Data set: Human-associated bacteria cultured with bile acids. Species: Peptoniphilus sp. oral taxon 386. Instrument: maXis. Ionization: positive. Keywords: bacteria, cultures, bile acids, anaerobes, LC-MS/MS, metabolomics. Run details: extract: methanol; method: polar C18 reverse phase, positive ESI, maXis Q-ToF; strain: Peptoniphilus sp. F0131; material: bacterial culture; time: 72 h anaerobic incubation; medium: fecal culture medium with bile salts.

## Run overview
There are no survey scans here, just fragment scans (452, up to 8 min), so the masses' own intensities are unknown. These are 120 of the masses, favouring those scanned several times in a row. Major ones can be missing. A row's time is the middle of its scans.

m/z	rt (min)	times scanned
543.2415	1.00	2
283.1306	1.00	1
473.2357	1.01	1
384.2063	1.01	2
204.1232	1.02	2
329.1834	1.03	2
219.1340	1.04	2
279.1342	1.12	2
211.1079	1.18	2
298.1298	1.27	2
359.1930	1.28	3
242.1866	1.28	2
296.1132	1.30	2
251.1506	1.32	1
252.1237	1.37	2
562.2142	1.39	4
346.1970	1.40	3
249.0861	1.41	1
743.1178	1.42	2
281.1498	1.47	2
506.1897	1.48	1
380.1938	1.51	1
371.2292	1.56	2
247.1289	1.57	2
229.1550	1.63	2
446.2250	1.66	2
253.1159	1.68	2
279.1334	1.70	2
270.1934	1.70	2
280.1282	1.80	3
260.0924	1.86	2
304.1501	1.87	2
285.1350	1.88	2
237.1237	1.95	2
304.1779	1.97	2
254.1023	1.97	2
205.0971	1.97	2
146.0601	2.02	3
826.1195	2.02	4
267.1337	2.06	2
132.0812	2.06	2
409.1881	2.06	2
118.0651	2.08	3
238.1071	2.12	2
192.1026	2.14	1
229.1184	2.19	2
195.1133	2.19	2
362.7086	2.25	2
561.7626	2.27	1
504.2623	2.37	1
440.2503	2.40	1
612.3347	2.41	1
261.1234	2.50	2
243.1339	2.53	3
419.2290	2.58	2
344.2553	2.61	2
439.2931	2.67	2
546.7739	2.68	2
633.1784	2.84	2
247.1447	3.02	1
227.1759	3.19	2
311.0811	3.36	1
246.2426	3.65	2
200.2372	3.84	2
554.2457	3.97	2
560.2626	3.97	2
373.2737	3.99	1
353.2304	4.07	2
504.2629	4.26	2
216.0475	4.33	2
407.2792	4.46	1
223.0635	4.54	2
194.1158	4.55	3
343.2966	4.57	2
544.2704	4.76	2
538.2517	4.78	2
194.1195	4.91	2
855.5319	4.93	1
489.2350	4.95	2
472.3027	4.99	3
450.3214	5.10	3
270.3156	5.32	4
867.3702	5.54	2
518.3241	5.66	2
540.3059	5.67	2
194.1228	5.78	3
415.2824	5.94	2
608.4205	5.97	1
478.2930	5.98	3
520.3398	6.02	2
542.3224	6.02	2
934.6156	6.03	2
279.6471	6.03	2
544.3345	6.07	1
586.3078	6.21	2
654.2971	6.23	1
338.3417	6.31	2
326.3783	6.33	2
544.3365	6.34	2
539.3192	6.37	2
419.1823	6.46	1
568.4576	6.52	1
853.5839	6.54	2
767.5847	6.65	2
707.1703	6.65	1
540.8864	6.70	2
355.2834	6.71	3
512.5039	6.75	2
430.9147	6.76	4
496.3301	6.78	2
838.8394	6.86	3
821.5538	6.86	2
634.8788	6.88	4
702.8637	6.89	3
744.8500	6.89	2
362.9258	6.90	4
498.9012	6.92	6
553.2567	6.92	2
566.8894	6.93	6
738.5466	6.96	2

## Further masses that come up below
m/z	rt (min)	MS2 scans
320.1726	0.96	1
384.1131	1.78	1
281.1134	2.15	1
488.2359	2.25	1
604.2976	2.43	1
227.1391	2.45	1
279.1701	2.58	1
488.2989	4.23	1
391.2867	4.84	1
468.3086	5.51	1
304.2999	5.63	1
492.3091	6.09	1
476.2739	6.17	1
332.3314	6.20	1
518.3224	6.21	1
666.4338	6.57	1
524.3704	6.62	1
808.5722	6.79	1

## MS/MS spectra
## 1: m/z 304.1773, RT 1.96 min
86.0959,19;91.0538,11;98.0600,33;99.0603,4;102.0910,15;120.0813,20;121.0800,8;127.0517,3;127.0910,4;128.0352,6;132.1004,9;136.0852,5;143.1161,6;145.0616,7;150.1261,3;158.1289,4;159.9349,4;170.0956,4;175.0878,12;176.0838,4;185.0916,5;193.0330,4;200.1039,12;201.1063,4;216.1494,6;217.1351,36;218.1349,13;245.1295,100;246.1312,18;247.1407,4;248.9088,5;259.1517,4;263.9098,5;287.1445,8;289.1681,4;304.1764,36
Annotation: [M+H]+ of C15H21N5O2; probably N=C(N)NCCCC1NC(=O)C(Cc2ccccc2)NC1=O or a near isomer. Class: Carboxylic acids and derivatives.
Assigned peaks: 86.0959: C5H12N+; 91.0538: C7H7+; 98.0600: C5H8NO+; 102.0910: C5H12NO+; 120.0813: C8H10N+; 158.1289: C7H16N3O+; 170.0956: C12H12N+; 216.1494: C13H18N3+ (loss of C2H4N2O2); 245.1295: C14H17N2O2+ (loss of CH5N3); 304.1764: C15H22N5O2+ precursor

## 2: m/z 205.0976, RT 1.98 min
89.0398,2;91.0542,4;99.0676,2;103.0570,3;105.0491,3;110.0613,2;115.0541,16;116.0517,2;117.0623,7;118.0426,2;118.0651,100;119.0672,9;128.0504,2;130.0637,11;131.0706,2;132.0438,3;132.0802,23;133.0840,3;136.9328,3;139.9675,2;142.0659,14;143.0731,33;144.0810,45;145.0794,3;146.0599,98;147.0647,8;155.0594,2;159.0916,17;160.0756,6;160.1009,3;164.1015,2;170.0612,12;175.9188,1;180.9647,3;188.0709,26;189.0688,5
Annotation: C11H12N2O2, seen as [M+H]+. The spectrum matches Tryptophan, NC(Cc1c[nH]c2ccccc12)C(=O)O (MSI level 2). Compound class: Organoheterocyclic compounds > Indoles and derivatives.
Assigned peaks: 91.0542: C7H7+; 115.0541: C9H7+ (loss of C2H6N2O2); 118.0651: C8H8N+ (loss of C3H5NO2); 132.0802: C9H10N+ (loss of C2H3NO2); 142.0659: C10H8N+ (loss of CH5NO2); 143.0731: C10H9N+•; 144.0810: C10H10N+ (loss of CH3NO2); 146.0599: C9H8NO+ (loss of C2H5NO); 159.0916: C10H11N2+ tryptophan immonium; 188.0709: C11H10NO2+ (loss of NH3)

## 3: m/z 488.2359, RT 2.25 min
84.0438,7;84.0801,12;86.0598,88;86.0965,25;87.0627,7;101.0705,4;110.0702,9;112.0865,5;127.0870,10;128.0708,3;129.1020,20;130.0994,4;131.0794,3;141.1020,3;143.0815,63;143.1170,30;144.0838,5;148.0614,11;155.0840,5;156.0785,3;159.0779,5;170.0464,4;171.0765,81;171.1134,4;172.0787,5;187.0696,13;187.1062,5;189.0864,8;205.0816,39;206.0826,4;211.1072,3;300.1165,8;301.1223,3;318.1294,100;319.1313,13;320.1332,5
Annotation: [M+H]+ of C20H33N5O9; a weak lead is CC(C)CC(NC(=O)CN)C(=O)N1CC(O)CC1C(=O)NCC(=O)NC(CCC(=O)O)C(=O)O or something close to it.
Assigned peaks: 84.0438: C4H6NO+; 84.0801: C5H10N+; 86.0598: C4H8NO+; 86.0965: C5H12N+; 112.0865: C5H10N3+; 127.0870: C6H11N2O+; 129.1020: C6H13N2O+; 143.0815: C6H11N2O2+; 143.1170: C7H15N2O+; 171.0765: C7H11N2O3+; 187.0696: C5H9N5O3+•; 189.0864: C7H13N2O4+; 205.0816: C7H13N2O5+; 318.1294: C12H20N3O7+
Candidates for C20H33N5O9 [M+H]+, with the chance of each: CC(C)CC(NC(=O)CN)C(=O)N1CC(O)CC1C(=O)NCC(=O)NC(CCC(=O)O)C(=O)O, p=0.41; CCC(C)C(NC(=O)CN)C(=O)N1CC(O)CC1C(=O)NCC(=O)NC(CCC(=O)O)C(=O)O (in silico), p=0.04; none of these, p=0.55

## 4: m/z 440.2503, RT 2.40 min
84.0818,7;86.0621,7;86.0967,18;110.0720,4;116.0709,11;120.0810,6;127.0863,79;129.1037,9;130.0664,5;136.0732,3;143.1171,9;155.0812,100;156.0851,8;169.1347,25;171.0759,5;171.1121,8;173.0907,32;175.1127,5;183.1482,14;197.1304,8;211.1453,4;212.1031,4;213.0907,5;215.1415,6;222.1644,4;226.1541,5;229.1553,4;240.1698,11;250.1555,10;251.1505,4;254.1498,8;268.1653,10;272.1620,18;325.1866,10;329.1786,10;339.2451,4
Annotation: [M+H]+ of C20H33N5O6; a weak lead is CC(C)CC(NC(=O)C1CCCN1C(=O)CN)C(=O)NCC(=O)N1CCCC1C(=O)O or something close to it. Class: Polypeptides.
Assigned peaks: 86.0967: C5H12N+; 110.0720: C5H8N3+; 116.0709: C5H10NO2+; 120.0810: C8H10N+; 127.0863: C6H11N2O+; 143.1171: C7H15N2O+; 155.0812: C7H11N2O2+; 171.0759: C7H11N2O3+; 171.1121: C8H15N2O2+; 212.1031: C9H14N3O3+; 213.0907: C14H13O2+; 226.1541: C11H20N3O2+; 229.1553: C11H21N2O3+; 240.1698: C12H22N3O2+; 250.1555: C13H20N3O2+; 254.1498: C12H20N3O3+; 268.1653: C13H22N3O3+; 325.1866: C15H25N4O4+
Candidates for C20H33N5O6 [M+H]+, with the chance of each: CC(C)CC(NC(=O)C1CCCN1C(=O)CN)C(=O)NCC(=O)N1CCCC1C(=O)O, p=0.39; CCC(C)C(NC(=O)C1CCCN1C(=O)CN)C(=O)NCC(=O)N1CCCC1C(=O)O, p=0.15; none of these, p=0.46

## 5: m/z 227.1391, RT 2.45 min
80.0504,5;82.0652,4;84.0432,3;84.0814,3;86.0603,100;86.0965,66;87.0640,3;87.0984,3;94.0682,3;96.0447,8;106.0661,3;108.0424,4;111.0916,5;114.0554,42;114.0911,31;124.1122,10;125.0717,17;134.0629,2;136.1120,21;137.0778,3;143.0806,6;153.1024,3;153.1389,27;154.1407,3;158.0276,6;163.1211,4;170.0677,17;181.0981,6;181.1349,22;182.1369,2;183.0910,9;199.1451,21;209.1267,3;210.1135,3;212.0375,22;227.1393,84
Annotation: Level 3: C11H18N2O3 | [M+H]+ | cyclo(L-Leu-L-4-Hyp) or isomer | CC(C)CC1NC(=O)C2CC(O)CN2C1=O.
Assigned peaks: 80.0504: C5H6N+; 86.0603: C4H8NO+; 86.0965: C5H12N+; 114.0554: C5H8NO2+; 114.0911: C6H12NO+; 124.1122: C8H14N+; 136.1120: C9H14N+ (loss of C2H5NO3); 143.0806: C6H11N2O2+ (loss of C5H8O); 153.1389: C9H17N2+ (loss of C2H2O3); 170.0677: C7H10N2O3+•; 199.1451: C10H19N2O2+ (loss of CO); 210.1135: C11H16NO3+ (loss of NH3); 227.1393: C11H19N2O3+ precursor

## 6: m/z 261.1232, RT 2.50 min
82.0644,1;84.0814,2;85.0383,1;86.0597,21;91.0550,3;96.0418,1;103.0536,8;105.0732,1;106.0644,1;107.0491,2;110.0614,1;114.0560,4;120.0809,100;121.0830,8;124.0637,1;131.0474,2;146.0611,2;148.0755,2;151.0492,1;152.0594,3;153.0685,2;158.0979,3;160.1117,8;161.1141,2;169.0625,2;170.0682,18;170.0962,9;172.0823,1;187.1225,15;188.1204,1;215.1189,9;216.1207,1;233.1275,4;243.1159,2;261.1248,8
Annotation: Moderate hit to cyclo(-L-Phe-D-6-Hyp), O=C1C(Cc2ccccc2)NC(=O)C2(O)CCCN12; C14H16N2O3 as [M+H]+. The formula is firmer than the structure. Could also be cyclo(Phe-4-Hyp) (O=C1NC(Cc2ccccc2)C(=O)N2CC(O)CC12). Class: Organic acids and derivatives / Carboxylic acids and derivatives.
Assigned peaks: 86.0597: C4H8NO+; 91.0550: C7H7+; 103.0536: C8H7+; 120.0809: C8H10N+; 148.0755: C9H10NO+; 160.1117: C11H14N+; 170.0962: C12H12N+ (loss of C2H5NO3); 187.1225: C12H15N2+ (loss of C2H2O3); 215.1189: C13H15N2O+ (loss of CH2O2); 261.1248: C14H17N2O3+ precursor

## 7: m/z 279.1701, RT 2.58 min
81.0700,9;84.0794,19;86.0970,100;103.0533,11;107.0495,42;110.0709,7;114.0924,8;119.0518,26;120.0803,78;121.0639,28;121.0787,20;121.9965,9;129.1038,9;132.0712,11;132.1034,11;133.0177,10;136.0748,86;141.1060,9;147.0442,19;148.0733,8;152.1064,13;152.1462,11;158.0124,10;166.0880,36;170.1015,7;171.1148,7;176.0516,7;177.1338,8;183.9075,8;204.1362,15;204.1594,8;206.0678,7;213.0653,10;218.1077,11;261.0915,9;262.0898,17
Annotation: [M+H]+ of C15H22N2O3; a weak lead is H-Ile-Phe, CCC(C)C(N)C(=O)NC(Cc1ccccc1)C(=O)O or something close to it. Class: Carboxylic acids and derivatives.
Assigned peaks: 81.0700: C6H9+; 86.0970: C5H12N+; 103.0533: C8H7+; 107.0495: C7H7O+; 120.0803: C8H10N+; 121.0639: C8H9O+; 136.0748: C8H10NO+; 147.0442: C9H7O2+; 152.1064: C9H14NO+

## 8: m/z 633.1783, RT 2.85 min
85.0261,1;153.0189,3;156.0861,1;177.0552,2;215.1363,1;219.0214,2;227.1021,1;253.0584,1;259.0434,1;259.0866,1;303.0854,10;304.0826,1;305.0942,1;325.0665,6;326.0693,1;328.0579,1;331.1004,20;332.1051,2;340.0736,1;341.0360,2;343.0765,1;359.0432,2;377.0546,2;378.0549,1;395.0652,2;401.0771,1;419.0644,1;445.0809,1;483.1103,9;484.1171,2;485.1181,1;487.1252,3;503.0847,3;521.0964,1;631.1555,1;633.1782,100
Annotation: [M+Na]+ of C28H34O15; probably Hesperidin, COc1ccc(C2CC(=O)c3c(O)cc(OC4OC(COC5OC(C)C(O)C(O)C5O)C(O)C(O)C4O)cc3O2)cc1O or a near isomer. Class: Flavonoids.
Assigned peaks: 85.0261: C2H6NaO2+; 153.0189: C7H5O4+; 177.0552: C10H9O3+; 325.0665: C16H14NaO6+; 331.1004: C12H20NaO9+; 359.0432: C8H16NaO14+; 483.1103: C19H24NaO13+; 487.1252: C24H23O11+; 633.1782: C28H34NaO15+ precursor
Candidates for C28H34O15 [M+Na]+, with the chance of each: Hesperidin, COc1ccc(C2CC(=O)c3c(O)cc(OC4OC(COC5OC(C)C(O)C(O)C5O)C(O)C(O)C4O)cc3O2)cc1O, p=0.30; Neohesperidin, COc1ccc(C2CC(=O)c3c(O)cc(OC4OC(CO)C(O)C(O)C4OC4OC(C)C(O)C(O)C4O)cc3O2)cc1O, p=0.10; COc1cc(C2CC(=O)c3c(O)cc(OC4OC(CO)C(O)C(O)C4OC4OC(C)C(O)C(O)C4O)cc3O2)ccc1O, p=0.04; none of these, p=0.56

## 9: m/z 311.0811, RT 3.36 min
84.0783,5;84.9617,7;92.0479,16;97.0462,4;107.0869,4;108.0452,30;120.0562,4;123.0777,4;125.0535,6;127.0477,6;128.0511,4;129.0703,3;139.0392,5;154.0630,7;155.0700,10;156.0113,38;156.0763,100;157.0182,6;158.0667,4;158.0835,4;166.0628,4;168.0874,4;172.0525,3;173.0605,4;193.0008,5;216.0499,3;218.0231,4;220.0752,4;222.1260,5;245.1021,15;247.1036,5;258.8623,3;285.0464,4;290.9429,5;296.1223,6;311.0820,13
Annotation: Likely Sulfadimethoxine, COc1cc(NS(=O)(=O)c2ccc(N)cc2)nc(OC)n1 (C12H14N4O4S, [M+H]+).
Assigned peaks: 108.0452: C6H6NO+; 139.0392: C7H7O3+; 155.0700: C8H11O3+; 156.0113: C6H6NO2S+; 156.0763: C6H10N3O2+; 157.0182: C4H5N4OS+; 218.0231: C6H8N3O4S+ (loss of C6H7N); 245.1021: C12H13N4O2+ (loss of H2O2S); 311.0820: C12H15N4O4S+ precursor
Candidates for C12H14N4O4S [M+H]+, with the chance of each: Sulfadimethoxine, COc1cc(NS(=O)(=O)c2ccc(N)cc2)nc(OC)n1, p=0.75; sulphamoprine, COc1cc(OC)nc(NS(=O)(=O)c2ccc(N)cc2)n1, p=0.09; Sulfadoxine, COc1ncnc(NS(=O)(=O)c2ccc(N)cc2)c1OC, p=0.05; none of these, p=0.11

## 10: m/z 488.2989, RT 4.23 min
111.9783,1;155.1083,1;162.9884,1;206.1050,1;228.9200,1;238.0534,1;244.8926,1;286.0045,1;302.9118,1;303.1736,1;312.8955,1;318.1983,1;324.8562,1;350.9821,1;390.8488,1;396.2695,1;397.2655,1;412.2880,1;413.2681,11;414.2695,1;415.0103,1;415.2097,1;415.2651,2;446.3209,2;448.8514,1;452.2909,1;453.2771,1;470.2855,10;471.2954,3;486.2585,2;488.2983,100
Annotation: [M+Na]+ of C26H43NO6; a weak lead is glycocholic acid, CC(CCC(=O)NCC(=O)O)C1CCC2C3C(O)CC4CC(O)CCC4(C)C3CC(O)C12C or something close to it.
Assigned peaks: 111.9783: C4O4+•; 415.2097: C22H32NaO6+ (loss of C4H11N); 470.2855: C26H41NNaO5+ (loss of H2O); 471.2954: C26H42NNaO5+•; 488.2983: C26H43NNaO6+ precursor

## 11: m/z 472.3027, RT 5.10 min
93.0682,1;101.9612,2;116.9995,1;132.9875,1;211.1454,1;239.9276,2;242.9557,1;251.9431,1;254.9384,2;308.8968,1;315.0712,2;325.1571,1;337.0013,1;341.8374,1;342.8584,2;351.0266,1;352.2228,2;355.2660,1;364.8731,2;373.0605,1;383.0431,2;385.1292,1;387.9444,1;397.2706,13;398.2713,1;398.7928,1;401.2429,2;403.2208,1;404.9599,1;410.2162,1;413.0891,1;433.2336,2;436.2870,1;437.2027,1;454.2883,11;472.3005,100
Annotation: [M+Na]+ of C26H43NO5; a weak lead is glycodeoxycholic acid, CC(CCC(=O)NCC(=O)O)C1CCC2C3CCC4CC(O)CCC4(C)C3CC(O)C12C or something close to it.

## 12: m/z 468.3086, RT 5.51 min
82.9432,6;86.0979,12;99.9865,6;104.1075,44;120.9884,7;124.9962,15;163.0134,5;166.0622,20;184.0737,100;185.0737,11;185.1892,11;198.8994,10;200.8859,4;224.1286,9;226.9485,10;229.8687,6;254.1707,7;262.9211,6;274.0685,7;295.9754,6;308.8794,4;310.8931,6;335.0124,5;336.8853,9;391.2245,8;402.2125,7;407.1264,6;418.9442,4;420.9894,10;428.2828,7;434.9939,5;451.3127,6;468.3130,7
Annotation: lysophosphatidylcholine; LPC 14:0; C22H46NO7P; [M+H]+. The spectrum gives chain length, not branching or attachment site.
Assigned peaks: 104.1075: C5H14NO+; 166.0622: C5H13NO3P+; 184.0737: C5H15NO4P+; 185.1892: C12H25O+; 224.1286: C12H18NO3+; 391.2245: C19H36O6P+; 468.3130: C22H47NO7P+ precursor

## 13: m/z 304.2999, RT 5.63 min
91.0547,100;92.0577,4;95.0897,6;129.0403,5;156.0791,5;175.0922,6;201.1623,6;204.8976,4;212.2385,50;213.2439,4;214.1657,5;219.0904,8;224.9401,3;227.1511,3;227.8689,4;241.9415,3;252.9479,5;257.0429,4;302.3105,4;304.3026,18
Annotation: [M]+ of C21H38N; probably Benzododecinium, CCCCCCCCCCCC[N+](C)(C)Cc1ccccc1 or a near isomer. Class: Benzene and substituted derivatives. A better scan would help confirm this.
Assigned peaks: 91.0547: C7H7+; 304.3026: C21H38N+ precursor

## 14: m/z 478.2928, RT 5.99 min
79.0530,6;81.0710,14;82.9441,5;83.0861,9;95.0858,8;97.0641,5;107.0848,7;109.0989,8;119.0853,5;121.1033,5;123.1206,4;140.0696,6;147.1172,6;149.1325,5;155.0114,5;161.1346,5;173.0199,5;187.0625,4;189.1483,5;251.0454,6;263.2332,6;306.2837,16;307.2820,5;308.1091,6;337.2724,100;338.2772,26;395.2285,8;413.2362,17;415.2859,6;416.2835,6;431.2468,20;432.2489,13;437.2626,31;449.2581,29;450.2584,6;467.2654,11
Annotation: Fragments are those of a lysophosphatidylethanolamine. Mass fits LPE 18:2, C23H44NO7P, as [M+H]+. Double-bond position and branching are not determined.
Assigned peaks: 83.0861: C6H11+; 95.0858: C7H11+; 97.0641: C6H9O+; 107.0848: C8H11+; 119.0853: C9H11+; 140.0696: C7H10NO2+; 147.1172: C11H15+; 149.1325: C11H17+; 189.1483: C10H21O3+; 337.2724: C21H37O3+; 432.2489: C21H39NO6P+ (loss of C2H6O)

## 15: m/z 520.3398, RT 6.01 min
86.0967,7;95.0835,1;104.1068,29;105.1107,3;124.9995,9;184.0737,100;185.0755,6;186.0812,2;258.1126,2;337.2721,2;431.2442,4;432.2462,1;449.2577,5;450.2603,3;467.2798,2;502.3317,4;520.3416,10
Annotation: LPC 18:2, C26H50NO7P, [M+H]+; lysophosphatidylcholine by its class-specific fragments.
Assigned peaks: 86.0967: C5H12N+; 104.1068: C5H14NO+; 124.9995: C2H6O4P+; 184.0737: C5H15NO4P+; 520.3416: C26H51NO7P+ precursor

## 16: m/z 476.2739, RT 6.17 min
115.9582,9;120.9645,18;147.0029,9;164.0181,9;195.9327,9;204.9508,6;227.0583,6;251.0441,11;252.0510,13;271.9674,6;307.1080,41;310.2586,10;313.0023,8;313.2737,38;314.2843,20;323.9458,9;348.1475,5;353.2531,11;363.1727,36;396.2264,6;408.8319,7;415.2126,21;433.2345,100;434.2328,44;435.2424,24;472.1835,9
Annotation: Likely the lipid LPE 16:0 (C21H44NO7P, [M+Na]+).

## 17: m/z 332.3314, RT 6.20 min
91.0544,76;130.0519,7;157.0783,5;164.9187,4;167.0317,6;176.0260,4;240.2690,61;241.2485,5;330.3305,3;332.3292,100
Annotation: [M]+ of C23H42N; a weak lead is Benzyl-dimethyl-tetradecylammonium, CCCCCCCCCCCCCC[N+](C)(C)Cc1ccccc1 or something close to it. Class: Benzene and substituted derivatives.
Assigned peaks: 91.0544: C7H7+; 240.2690: C16H34N+ (loss of C7H8); 332.3292: C23H42N+ precursor

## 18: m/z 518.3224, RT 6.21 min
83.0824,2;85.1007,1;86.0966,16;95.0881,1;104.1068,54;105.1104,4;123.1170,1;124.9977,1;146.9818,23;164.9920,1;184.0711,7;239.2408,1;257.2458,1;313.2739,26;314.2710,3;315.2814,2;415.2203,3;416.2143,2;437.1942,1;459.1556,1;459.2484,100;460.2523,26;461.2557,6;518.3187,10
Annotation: Lipid LPC 16:0 (C24H50NO7P, [M+Na]+), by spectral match. The spectrum gives chain length, not branching or attachment site. (lysophosphatidylcholine).
Assigned peaks: 85.1007: C6H13+; 86.0966: C5H12N+; 104.1068: C5H14NO+; 146.9818: C2H5NaO4P+; 313.2739: C19H37O3+; 415.2203: C19H37NaO6P+; 459.2484: C21H41NaO7P+ (loss of C3H9N); 518.3187: C24H50NNaO7P+ precursor

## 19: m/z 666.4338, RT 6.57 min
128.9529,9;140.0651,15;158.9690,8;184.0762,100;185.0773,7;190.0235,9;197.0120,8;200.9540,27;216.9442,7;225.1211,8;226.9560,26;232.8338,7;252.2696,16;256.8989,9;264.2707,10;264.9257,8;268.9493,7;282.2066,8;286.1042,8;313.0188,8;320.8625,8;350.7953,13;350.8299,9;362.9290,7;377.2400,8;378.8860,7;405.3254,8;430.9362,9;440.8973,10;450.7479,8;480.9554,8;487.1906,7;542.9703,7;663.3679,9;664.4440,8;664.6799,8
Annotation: A weak lead: PS 27:0, C33H64NO10P, [M+H]+.
Assigned peaks: 158.9690: CH4O7P+; 184.0762: C12H10NO+; 252.2696: C17H34N+; 282.2066: C16H28NO3+; 286.1042: C9H21NO7P+

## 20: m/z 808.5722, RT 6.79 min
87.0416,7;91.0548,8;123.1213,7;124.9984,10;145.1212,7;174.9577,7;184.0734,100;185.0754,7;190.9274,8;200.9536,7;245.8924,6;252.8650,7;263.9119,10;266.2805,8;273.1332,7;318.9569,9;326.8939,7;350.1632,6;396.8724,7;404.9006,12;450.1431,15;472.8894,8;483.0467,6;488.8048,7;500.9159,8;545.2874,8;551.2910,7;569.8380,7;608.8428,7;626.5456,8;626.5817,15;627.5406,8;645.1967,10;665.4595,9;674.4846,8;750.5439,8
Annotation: [M+H]+ of C42H82NO11P; a weak lead is CCCCCCCCCCCCCCCC(=O)OCC(COP(=O)([O-])OCC[N+](C)(C)C)OC(=O)CCCCCCCC1OOC(CCCCCCCC)O1 or something close to it.
Assigned peaks: 91.0548: C7H7+; 184.0734: C5H15NO4P+; 273.1332: C13H21O6+

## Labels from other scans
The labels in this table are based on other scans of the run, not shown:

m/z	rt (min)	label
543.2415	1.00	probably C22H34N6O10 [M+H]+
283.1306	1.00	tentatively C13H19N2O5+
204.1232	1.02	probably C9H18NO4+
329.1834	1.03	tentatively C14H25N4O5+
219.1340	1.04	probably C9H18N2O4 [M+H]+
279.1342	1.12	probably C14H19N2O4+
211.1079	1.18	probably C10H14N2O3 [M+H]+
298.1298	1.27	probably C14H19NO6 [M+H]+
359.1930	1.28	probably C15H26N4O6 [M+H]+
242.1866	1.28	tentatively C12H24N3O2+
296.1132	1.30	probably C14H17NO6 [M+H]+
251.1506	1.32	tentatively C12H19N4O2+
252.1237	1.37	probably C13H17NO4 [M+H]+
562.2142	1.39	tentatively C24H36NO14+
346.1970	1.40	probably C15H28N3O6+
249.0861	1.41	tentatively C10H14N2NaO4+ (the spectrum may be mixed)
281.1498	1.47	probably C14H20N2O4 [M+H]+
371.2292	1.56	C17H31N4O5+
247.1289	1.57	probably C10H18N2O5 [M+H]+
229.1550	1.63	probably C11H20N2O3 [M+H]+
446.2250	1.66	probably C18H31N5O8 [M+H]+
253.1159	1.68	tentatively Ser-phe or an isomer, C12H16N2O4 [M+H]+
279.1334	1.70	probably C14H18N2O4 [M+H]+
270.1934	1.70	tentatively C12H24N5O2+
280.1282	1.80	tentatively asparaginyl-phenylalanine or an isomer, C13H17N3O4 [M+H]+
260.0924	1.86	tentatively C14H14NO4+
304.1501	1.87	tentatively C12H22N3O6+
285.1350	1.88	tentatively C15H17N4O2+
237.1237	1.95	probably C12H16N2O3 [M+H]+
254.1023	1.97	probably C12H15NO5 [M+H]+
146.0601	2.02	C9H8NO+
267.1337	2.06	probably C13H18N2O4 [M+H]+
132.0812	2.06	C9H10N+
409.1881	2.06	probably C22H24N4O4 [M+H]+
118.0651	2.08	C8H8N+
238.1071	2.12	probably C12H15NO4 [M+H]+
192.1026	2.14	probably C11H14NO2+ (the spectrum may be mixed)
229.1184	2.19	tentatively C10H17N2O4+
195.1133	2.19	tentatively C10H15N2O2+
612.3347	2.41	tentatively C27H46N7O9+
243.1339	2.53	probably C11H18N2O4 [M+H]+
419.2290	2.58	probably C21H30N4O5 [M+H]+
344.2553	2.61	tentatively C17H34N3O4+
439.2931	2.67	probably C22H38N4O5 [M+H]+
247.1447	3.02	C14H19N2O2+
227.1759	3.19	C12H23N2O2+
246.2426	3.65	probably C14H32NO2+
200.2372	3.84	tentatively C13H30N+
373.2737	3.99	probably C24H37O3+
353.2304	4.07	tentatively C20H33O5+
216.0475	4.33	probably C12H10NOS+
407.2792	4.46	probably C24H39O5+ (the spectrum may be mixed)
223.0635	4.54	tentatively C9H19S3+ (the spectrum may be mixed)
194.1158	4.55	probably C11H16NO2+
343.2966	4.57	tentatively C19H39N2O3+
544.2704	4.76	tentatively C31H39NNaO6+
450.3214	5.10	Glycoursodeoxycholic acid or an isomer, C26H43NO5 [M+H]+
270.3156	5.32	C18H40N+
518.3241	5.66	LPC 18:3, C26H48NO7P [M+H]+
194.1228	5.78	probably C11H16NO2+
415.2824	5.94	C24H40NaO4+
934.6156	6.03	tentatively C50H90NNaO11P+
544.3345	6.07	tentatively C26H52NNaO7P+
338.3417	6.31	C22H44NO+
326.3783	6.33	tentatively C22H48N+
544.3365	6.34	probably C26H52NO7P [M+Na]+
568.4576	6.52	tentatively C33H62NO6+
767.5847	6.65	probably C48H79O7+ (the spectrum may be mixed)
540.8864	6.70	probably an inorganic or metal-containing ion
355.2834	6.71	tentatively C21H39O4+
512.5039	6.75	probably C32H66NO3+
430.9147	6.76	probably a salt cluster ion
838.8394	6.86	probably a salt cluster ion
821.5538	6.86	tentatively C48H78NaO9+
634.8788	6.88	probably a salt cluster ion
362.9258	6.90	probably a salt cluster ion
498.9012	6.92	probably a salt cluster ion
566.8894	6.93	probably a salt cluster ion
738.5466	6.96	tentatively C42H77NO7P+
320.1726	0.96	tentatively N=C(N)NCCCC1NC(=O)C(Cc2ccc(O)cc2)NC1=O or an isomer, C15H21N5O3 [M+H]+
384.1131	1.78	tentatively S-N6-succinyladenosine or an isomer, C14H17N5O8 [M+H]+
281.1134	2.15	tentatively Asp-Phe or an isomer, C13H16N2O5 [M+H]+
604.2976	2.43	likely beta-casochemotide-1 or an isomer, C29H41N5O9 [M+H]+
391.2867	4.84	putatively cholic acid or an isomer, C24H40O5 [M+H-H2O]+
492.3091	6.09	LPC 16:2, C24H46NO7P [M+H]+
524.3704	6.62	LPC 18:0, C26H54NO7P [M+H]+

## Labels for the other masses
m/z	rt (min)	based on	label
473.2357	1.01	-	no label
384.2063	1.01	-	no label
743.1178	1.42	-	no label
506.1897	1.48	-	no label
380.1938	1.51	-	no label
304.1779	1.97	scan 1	likely N=C(N)NCCCC1NC(=O)C(Cc2ccccc2)NC1=O or an isomer, C15H21N5O2 [M+H]+
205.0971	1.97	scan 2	putatively Tryptophan, C11H12N2O2 [M+H]+
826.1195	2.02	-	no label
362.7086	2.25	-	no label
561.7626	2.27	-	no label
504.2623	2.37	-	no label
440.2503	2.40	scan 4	tentatively CC(C)CC(NC(=O)C1CCCN1C(=O)CN)C(=O)NCC(=O)N1CCCC1C(=O)O or an isomer, C20H33N5O6 [M+H]+
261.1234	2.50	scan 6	tentatively cyclo(-L-Phe-D-6-Hyp) or an isomer, C14H16N2O3 [M+H]+
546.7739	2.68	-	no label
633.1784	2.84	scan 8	likely Hesperidin or an isomer, C28H34O15 [M+Na]+
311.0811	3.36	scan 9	likely Sulfadimethoxine, C12H14N4O4S [M+H]+, often an added standard
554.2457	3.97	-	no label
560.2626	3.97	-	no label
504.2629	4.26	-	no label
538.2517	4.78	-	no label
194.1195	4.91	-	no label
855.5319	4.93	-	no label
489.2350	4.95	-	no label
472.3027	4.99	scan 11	tentatively glycodeoxycholic acid or an isomer, C26H43NO5 [M+Na]+
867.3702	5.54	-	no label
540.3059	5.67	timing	probably [M+Na]+ of the molecule that gives 518.3241 (LPC 18:3)
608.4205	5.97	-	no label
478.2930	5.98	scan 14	LPE 18:2, C23H44NO7P [M+H]+
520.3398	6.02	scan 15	LPC 18:2, C26H50NO7P [M+H]+
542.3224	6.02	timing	probably [M+Na]+ of the molecule that gives 520.3398 (LPC 18:2)
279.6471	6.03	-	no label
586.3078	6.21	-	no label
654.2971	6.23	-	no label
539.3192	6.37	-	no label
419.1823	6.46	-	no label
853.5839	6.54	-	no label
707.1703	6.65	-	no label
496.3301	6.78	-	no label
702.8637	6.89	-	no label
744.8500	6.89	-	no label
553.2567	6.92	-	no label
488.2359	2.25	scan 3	tentatively CC(C)CC(NC(=O)CN)C(=O)N1CC(O)CC1C(=O)NCC(=O)NC(CCC(=O)O)C(=O)O or an isomer, C20H33N5O9 [M+H]+
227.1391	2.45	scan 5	tentatively cyclo(L-Leu-L-4-Hyp) or an isomer, C11H18N2O3 [M+H]+
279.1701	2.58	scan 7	tentatively H-Ile-Phe or an isomer, C15H22N2O3 [M+H]+
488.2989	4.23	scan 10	tentatively glycocholic acid or an isomer, C26H43NO6 [M+Na]+
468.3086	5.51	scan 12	LPC 14:0, C22H46NO7P [M+H]+
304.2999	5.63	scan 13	likely Benzododecinium or an isomer, C21H38N [M]+, usually a lab contaminant
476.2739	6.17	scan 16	likely LPE 16:0, C21H44NO7P [M+Na]+
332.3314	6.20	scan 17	tentatively Benzyl-dimethyl-tetradecylammonium or an isomer, C23H42N [M]+, usually a lab contaminant
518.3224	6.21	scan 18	putatively LPC 16:0, C24H50NO7P [M+Na]+
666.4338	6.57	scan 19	tentatively PS 27:0, C33H64NO10P [M+H]+
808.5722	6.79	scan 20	tentatively CCCCCCCCCCCCCCCC(=O)OCC(COP(=O)([O-])OCC[N+](C)(C)C)OC(=O)CCCCCCCC1OOC(CCCCCCCC)O1 or an isomer, C42H82NO11P [M+H]+

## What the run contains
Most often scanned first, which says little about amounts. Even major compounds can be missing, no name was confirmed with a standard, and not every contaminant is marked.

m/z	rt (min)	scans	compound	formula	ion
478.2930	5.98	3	LPE 18:2	C23H44NO7P	[M+H]+
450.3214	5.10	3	Glycoursodeoxycholic acid or an isomer	C26H43NO5	[M+H]+
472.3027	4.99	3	tentatively glycodeoxycholic acid or an isomer	C26H43NO5	[M+Na]+
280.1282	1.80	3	tentatively asparaginyl-phenylalanine or an isomer	C13H17N3O4	[M+H]+
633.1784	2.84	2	likely Hesperidin or an isomer	C28H34O15	[M+Na]+
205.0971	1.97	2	putatively Tryptophan	C11H12N2O2	[M+H]+
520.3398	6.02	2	LPC 18:2	C26H50NO7P	[M+H]+
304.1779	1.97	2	likely N=C(N)NCCCC1NC(=O)C(Cc2ccccc2)NC1=O or an isomer	C15H21N5O2	[M+H]+
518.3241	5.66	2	LPC 18:3	C26H48NO7P	[M+H]+
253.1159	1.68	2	tentatively Ser-phe or an isomer	C12H16N2O4	[M+H]+
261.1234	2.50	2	tentatively cyclo(-L-Phe-D-6-Hyp) or an isomer	C14H16N2O3	[M+H]+
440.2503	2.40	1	tentatively CC(C)CC(NC(=O)C1CCCN1C(=O)CN)C(=O)NCC(=O)N1CCCC1C(=O)O or an isomer	C20H33N5O6	[M+H]+
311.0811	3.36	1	likely Sulfadimethoxine, often an added standard	C12H14N4O4S	[M+H]+
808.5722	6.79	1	tentatively CCCCCCCCCCCCCCCC(=O)OCC(COP(=O)([O-])OCC[N+](C)(C)C)OC(=O)CCCCCCCC1OOC(CCCCCCCC)O1 or an isomer	C42H82NO11P	[M+H]+
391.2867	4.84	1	putatively cholic acid or an isomer	C24H40O5	[M+H-H2O]+
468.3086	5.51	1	LPC 14:0	C22H46NO7P	[M+H]+
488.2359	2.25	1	tentatively CC(C)CC(NC(=O)CN)C(=O)N1CC(O)CC1C(=O)NCC(=O)NC(CCC(=O)O)C(=O)O or an isomer	C20H33N5O9	[M+H]+
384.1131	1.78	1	tentatively S-N6-succinyladenosine or an isomer	C14H17N5O8	[M+H]+
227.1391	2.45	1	tentatively cyclo(L-Leu-L-4-Hyp) or an isomer	C11H18N2O3	[M+H]+
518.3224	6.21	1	putatively LPC 16:0	C24H50NO7P	[M+Na]+
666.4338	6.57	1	tentatively PS 27:0	C33H64NO10P	[M+H]+
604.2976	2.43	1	likely beta-casochemotide-1 or an isomer	C29H41N5O9	[M+H]+
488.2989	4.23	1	tentatively glycocholic acid or an isomer	C26H43NO6	[M+Na]+
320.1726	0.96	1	tentatively N=C(N)NCCCC1NC(=O)C(Cc2ccc(O)cc2)NC1=O or an isomer	C15H21N5O3	[M+H]+
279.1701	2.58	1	tentatively H-Ile-Phe or an isomer	C15H22N2O3	[M+H]+
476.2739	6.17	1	likely LPE 16:0	C21H44NO7P	[M+Na]+
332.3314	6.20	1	tentatively Benzyl-dimethyl-tetradecylammonium or an isomer, usually a lab contaminant	C23H42N	[M]+
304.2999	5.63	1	likely Benzododecinium or an isomer, usually a lab contaminant	C21H38N	[M]+
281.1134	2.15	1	tentatively Asp-Phe or an isomer	C13H16N2O5	[M+H]+
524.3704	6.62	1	LPC 18:0	C26H54NO7P	[M+H]+
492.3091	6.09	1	LPC 16:2	C24H46NO7P	[M+H]+